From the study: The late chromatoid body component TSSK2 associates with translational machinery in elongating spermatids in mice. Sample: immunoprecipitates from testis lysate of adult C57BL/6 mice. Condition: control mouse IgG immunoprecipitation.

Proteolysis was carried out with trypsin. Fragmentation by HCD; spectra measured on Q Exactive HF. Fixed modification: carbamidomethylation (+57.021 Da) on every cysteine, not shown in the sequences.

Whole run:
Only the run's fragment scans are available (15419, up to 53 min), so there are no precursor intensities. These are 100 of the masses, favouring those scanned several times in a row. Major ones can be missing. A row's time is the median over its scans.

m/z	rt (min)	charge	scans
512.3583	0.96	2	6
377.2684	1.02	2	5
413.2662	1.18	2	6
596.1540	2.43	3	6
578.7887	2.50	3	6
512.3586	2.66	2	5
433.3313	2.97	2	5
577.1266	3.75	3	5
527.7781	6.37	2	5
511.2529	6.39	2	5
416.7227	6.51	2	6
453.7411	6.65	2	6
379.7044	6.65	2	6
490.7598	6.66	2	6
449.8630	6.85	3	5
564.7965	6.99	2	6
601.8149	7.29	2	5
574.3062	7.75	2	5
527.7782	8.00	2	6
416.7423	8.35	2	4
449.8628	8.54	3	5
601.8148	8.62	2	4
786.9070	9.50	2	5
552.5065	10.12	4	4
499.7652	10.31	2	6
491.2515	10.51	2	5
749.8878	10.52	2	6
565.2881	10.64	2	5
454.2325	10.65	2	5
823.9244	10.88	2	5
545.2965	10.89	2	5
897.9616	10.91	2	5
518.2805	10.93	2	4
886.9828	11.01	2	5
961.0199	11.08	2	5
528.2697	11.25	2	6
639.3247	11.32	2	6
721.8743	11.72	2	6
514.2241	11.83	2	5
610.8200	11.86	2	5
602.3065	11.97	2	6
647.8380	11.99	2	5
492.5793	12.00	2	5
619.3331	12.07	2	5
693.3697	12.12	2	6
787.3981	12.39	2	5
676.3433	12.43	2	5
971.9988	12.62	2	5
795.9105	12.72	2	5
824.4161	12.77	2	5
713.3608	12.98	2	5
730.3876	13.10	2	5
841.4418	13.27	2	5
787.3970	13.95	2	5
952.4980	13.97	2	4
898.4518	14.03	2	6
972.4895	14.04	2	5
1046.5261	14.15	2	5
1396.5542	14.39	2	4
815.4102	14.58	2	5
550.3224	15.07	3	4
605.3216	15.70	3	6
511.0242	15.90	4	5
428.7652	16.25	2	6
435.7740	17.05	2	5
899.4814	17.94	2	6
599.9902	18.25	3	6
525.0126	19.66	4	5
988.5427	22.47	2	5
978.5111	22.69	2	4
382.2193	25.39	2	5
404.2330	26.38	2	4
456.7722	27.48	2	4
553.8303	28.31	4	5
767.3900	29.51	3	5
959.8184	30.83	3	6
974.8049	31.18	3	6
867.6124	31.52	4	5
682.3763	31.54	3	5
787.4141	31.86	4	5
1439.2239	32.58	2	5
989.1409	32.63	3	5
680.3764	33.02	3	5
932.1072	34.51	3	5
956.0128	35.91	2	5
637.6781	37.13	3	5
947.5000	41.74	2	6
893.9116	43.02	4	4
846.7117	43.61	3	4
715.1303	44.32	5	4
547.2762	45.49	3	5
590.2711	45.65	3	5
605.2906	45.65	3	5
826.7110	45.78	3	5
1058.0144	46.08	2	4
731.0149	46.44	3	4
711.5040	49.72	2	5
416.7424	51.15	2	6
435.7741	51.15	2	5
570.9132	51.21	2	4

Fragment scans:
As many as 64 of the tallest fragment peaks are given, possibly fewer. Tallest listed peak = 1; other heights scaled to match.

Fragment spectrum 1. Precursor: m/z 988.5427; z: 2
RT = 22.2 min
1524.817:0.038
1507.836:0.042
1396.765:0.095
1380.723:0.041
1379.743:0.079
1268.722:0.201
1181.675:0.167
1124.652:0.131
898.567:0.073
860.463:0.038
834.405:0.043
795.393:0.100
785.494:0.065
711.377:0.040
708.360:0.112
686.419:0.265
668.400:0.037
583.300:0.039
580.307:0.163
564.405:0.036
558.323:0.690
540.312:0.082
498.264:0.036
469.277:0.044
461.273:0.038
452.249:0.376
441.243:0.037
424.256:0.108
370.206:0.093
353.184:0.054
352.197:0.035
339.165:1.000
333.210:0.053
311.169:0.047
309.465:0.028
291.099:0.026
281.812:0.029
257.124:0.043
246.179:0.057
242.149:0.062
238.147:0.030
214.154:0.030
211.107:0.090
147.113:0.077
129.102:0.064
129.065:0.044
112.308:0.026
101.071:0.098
Sequence: (pyro)-QVQLQQSGPELVKPGASVK
Match probability: 99%
Competing matches: nothing close
Annotation:
ion	m/z
imm(Q)	101.071
int GA	129.065
y1-H2O	129.102
y1	147.113
b2	211.107
int QL-CO	214.154
int QL	242.149
y2	246.179
int QQ	257.124
a3	311.169
y3	333.210
b3	339.165
int QLQ	370.206
a4	424.256
b4	452.249
y5	461.273
int VQLQ	469.277
int QLQQ	498.264
y6-H2O	540.312
y6	558.323
b5	580.307
y7-H2O	668.400
y7	686.419
b6	708.360
y8	785.494
b7	795.393
b8-H2O	834.405
y9	898.567
y11	1124.652
y12	1181.675
y13	1268.722
y14-NH3	1379.743
y14	1396.765
y15-NH3	1507.836
y15	1524.817

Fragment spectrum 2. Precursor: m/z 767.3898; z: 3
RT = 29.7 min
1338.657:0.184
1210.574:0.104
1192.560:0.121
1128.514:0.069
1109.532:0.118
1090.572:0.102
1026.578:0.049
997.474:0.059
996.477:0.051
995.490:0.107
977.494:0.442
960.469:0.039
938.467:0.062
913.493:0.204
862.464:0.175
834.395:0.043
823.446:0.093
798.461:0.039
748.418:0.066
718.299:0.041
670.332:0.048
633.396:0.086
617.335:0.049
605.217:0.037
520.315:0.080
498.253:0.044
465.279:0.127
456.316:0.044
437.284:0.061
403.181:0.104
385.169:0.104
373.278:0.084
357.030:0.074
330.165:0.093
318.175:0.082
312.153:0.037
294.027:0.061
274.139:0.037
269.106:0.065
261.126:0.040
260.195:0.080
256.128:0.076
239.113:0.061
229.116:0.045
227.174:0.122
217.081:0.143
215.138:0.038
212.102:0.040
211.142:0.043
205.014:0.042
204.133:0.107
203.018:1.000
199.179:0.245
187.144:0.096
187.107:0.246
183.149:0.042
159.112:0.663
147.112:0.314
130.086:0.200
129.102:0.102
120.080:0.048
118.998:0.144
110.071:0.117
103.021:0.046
Sequence: IITHPNFN(deam)GNTLDNDIM(ox)LIK
Match probability: 98%
Competing matches: nothing close
Annotation:
ion	m/z
imm(H)	110.071
imm(F)	120.080
y1-H2O	129.102
y1-NH3	130.086
y1	147.112
y3^2+	187.144
a2	199.179
int PN	212.102
int IT	215.138
b2	227.174
int LD	229.116
int TH	239.113
y2	260.195
int IM(ox)	261.126
int TLD-H2O	312.153
int TLD	330.165
y3	373.278
a4	437.284
y4-CH4SO	456.316
b4	465.279
b9^2+	498.253
y4	520.315
y5	633.396
y6	748.418
b7	823.446
y7	862.464
y8-CH4SO	913.493
b8	938.467
y8-NH3	960.469
y8	977.494
b9	995.490
y9-CH4SO	1026.578
y9	1090.572
b10	1109.532
b11-H2O	1192.560
b11	1210.574

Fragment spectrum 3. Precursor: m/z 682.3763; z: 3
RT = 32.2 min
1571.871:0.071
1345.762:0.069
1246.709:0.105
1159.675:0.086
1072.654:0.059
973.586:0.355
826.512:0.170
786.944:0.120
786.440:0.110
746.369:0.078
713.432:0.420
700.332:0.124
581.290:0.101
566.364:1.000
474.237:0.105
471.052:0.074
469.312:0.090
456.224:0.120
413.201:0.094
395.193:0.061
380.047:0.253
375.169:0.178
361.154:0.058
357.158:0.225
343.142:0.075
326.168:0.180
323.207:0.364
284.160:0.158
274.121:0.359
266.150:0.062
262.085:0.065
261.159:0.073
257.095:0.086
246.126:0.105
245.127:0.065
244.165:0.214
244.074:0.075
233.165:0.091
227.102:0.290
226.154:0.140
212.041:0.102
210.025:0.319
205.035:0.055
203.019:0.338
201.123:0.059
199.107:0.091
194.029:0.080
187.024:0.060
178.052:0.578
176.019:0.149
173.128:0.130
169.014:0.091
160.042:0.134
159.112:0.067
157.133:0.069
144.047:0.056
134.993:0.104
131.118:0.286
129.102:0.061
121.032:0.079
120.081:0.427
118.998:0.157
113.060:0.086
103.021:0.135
Sequence: ICTVPEVSSVFIFPPKPK
Match probability: 99%
Competing matches: nothing close
Annotation:
ion	m/z
imm(F)	120.081
y1-H2O	129.102
int TV-CO	173.128
int PE-CO	199.107
int TV	201.123
y2-H2O	226.154
int PE	227.102
int FI-CO	233.165
int CT-H2O	244.074
y2	244.165
int FP	245.127
a2	246.126
int FI	261.159
int CT	262.085
b2	274.121
int PPK	323.207
int VPE	326.168
int CTV-H2O	343.142
b3-H2O	357.158
int CTV	361.154
b3	375.169
int PEVS	413.201
b4-H2O	456.224
y4	469.312
b4	474.237
y5	566.364
b6	700.332
y6	713.432
y14^2+	786.440
y14^2+ isotope	786.944
y7	826.512
y8	973.586
y9	1072.654
y10	1159.675
y11	1246.709
y12	1345.762
y14	1571.871

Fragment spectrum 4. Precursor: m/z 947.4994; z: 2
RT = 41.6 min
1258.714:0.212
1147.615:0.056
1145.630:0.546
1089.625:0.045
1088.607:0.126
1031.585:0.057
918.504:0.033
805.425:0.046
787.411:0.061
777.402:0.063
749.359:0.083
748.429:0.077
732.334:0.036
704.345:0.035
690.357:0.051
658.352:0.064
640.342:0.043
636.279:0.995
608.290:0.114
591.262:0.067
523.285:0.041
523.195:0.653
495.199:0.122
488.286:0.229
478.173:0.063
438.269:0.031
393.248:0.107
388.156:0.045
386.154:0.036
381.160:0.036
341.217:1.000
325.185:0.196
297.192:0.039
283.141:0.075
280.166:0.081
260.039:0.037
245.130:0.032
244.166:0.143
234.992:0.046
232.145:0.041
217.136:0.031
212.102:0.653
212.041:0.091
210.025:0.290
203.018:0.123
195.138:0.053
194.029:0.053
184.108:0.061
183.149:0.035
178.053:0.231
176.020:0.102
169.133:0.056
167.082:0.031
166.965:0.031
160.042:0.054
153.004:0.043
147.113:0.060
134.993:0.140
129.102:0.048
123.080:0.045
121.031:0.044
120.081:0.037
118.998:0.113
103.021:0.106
Sequence: CPAPN(-nh3)LLGGPSVFIFPPK
Match probability: 70%
Competing matches: nothing close
Annotation:
ion	m/z
imm(F)	120.081
y1-H2O	129.102
y1	147.113
int GGP	212.102
y2	244.166
int LGGP	325.185
y3	341.217
y4	488.286
a5	495.199
b5	523.195
b6	636.279
b7-NH3	732.334
y6	748.429
b7	749.359
y9	1031.585
y10	1088.607
y11	1145.630
y12	1258.714

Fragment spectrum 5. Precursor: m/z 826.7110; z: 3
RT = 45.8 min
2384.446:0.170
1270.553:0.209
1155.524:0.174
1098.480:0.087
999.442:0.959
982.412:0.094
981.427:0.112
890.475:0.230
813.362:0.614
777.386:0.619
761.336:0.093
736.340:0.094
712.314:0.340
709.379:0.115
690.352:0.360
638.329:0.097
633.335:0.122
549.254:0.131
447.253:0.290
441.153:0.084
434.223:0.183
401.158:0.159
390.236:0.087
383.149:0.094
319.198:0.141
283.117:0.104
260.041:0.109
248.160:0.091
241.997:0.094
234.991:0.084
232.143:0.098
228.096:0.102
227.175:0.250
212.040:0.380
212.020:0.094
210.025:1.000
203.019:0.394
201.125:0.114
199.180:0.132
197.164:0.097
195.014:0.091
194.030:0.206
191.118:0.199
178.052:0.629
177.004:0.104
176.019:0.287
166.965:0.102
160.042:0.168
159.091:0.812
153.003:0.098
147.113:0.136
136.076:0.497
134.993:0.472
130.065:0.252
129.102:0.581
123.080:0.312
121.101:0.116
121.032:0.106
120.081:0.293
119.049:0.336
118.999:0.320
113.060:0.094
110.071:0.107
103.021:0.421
Sequence: AFKQYANDNGVDGVWTYDDATK
Match probability: 99%
Competing matches: nothing close
Annotation:
ion	m/z
imm(F)	120.081
y1-H2O	129.102
imm(Y)	136.076
y1	147.113
imm(W)	159.091
a2	191.118
y2	248.160
y3	319.198
y4	434.223
y5	549.254
b5	638.329
b6	709.379
y6	712.314
y7	813.362
y8-H2O	981.427
y8-NH3	982.412
y8	999.442
y10	1155.524
y11	1270.553

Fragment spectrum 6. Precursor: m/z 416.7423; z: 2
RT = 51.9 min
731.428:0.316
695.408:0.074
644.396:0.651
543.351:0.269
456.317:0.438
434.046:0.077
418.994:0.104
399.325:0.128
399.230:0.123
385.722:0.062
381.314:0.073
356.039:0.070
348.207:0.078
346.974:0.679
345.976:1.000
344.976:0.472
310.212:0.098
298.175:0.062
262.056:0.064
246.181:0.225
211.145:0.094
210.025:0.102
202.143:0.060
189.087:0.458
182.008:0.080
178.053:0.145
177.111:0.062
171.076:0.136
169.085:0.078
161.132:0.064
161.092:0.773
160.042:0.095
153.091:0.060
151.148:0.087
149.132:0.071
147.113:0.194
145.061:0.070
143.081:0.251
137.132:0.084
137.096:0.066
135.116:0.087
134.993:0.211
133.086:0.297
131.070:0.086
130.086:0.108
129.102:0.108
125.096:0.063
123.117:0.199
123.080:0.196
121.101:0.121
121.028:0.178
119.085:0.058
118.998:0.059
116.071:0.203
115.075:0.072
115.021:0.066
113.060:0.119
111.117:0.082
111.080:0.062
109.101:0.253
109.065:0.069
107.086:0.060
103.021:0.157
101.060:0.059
Sequence: TSTSPIVK
Match probability: 99%
Competing matches: nothing close
Annotation:
ion	m/z
y1-H2O	129.102
y1-NH3	130.086
y1	147.113
a2	161.092
b2-H2O	171.076
b2	189.087
y2	246.181
int SPI	298.175
int PIV	310.212
y4	456.317
y5	543.351
y6	644.396
y7	731.428

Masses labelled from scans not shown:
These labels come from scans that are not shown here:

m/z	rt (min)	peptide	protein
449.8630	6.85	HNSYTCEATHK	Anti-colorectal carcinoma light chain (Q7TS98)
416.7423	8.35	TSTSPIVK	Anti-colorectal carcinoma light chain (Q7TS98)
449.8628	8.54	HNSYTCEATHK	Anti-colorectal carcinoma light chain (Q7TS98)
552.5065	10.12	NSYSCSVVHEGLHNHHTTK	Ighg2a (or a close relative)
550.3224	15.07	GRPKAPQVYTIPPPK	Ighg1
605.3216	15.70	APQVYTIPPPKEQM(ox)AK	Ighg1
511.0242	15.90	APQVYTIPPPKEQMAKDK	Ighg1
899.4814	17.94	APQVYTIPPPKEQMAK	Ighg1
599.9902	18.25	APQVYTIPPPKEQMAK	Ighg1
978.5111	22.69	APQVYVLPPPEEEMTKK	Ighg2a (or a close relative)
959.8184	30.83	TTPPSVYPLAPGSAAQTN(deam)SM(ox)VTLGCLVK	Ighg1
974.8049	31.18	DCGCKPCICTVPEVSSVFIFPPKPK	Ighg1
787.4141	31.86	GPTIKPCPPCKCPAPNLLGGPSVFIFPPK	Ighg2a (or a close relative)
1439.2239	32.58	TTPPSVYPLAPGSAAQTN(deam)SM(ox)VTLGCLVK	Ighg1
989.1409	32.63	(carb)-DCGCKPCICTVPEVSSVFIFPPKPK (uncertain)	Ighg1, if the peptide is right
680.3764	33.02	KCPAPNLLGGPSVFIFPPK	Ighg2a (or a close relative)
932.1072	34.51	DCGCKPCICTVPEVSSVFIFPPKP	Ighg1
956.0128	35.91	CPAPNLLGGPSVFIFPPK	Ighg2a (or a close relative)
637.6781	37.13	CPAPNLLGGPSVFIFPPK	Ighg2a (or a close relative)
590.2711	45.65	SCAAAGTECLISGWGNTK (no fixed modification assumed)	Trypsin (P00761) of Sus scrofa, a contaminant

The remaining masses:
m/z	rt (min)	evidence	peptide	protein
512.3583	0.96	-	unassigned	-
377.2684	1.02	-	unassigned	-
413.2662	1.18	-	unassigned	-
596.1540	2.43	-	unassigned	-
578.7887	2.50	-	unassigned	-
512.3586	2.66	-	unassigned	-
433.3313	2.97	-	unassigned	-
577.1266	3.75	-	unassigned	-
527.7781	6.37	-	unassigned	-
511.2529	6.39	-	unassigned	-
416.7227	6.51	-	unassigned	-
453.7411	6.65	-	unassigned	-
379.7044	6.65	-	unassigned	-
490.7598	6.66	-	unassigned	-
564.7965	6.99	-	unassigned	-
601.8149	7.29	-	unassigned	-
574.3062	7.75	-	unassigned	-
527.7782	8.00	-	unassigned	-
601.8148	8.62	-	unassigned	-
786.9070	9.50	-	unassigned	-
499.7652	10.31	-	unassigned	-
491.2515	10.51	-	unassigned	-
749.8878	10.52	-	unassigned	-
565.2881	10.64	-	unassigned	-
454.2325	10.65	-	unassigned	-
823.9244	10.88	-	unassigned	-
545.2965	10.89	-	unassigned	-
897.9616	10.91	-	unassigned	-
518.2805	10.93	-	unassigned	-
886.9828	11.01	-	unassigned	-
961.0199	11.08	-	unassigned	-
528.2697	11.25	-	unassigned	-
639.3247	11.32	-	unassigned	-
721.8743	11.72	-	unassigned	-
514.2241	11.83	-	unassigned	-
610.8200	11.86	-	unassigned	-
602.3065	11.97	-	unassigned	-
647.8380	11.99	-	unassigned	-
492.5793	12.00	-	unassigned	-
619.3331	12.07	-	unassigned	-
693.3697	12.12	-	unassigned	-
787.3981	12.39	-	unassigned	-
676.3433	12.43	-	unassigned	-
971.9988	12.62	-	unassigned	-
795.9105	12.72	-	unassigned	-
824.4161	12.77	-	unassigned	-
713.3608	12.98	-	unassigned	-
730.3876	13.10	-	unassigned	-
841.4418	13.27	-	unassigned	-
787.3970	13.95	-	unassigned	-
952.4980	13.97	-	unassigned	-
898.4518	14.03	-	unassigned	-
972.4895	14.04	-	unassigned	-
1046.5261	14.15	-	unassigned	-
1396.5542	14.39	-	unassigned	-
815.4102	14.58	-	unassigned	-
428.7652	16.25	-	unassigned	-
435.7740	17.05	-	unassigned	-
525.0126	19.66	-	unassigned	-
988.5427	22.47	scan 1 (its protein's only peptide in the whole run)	(pyro)-QVQLQQSGPELVKPGASVK	Ighv1-75 (rests on one peptide)
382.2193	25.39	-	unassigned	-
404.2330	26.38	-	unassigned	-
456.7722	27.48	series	likely a PEG-type polymer or detergent, one of a series 44.026 Da apart in neutral mass	-
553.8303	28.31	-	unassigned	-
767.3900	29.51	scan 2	IITHPNFN(deam)GNTLDNDIM(ox)LIK	Trypsin (P00761) of Sus scrofa, a contaminant
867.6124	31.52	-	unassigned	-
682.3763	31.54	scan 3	ICTVPEVSSVFIFPPKPK	Ighg1
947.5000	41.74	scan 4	CPAPN(-nh3)LLGGPSVFIFPPK (uncertain)	Ighg2a (or a close relative), if the peptide is right
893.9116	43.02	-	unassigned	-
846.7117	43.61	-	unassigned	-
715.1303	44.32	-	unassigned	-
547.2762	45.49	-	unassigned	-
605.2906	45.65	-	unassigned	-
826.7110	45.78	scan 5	AFKQYANDNGVDGVWTYDDATK	spg of Streptococcus sp., a contaminant
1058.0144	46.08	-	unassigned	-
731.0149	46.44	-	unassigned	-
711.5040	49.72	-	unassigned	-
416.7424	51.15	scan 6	TSTSPIVK	Anti-colorectal carcinoma light chain (Q7TS98)
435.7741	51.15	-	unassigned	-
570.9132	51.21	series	likely a PEG-type polymer or detergent, one of a series 44.026 Da apart in neutral mass	-

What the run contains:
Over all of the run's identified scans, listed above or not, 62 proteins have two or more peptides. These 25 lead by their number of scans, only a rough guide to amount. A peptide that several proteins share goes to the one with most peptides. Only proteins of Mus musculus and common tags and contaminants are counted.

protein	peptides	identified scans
Ig gamma-1 chain C region, membrane-bound form (Ighg1, P01869)	50	734
Trypsin (P00761, Sus scrofa), a common contaminant	18	322
Immunoglobulin G-binding protein G (spg, P06654, Streptococcus sp.), a common contaminant	30	214
Immunoglobulin heavy constant gamma 2A (Ighg2a, P01865) (or a close relative)	32	210
Anti-colorectal carcinoma light chain (Q7TS98)	40	149
Immunoglobulin heavy constant gamma 2B (Ighg2b, P01867)	27	74
Progranulin (Grn, P28798)	21	53
Immunoglobulin heavy variable V1-18 (Ighv1-18, A0A0A6YXN4)	8	35
Albumin (ALB, P02769, Bos taurus), a common contaminant	21	31
Ig gamma-3 chain C region (P03987)	8	18
Keratin, type II cytoskeletal 1 (KRT1, P04264, Homo sapiens), a common contaminant	13	15
Ig kappa chain V-V region MOPC 21 (P01634)	6	14
Albumin (Alb, P07724)	11	12
Heat shock-related 70 kDa protein 2 (Hspa2, P17156)	8	12
Keratin, type I cytoskeletal 10 (KRT10, P13645, Homo sapiens), a common contaminant	7	12
Keratin, type I cytoskeletal 9 (KRT9, P35527, Homo sapiens), a common contaminant	8	9
Tubulin beta-4B chain (Tubb4b, P68372)	7	9
B2 12-1 anti-human butyrylcholinesterase (BChE) light chain variable region (A0A0M4KPD8)	4	8
Hornerin (HRNR, Q86YZ3, Homo sapiens), a common contaminant	7	7
Immunoglobulin kappa chain variable 6-17 (Igkv6-17, P01633)	5	7
Immunoglobulin kappa chain variable 9-120 (Igkv9-120, P01639)	4	7
Immunoglobulin heavy variable 1-15 (Ighv1-15, A0A0A6YXA5)	4	6
Igh protein (Igh, Q6PJA7)	4	6
Immunoglobulin kappa variable 4-57-1 (Igkv4-57-1, A0A075B5M4)	3	6
Immunoglobulin heavy variable 5-17 (Ighv5-17, A0A075B5R1)	2	6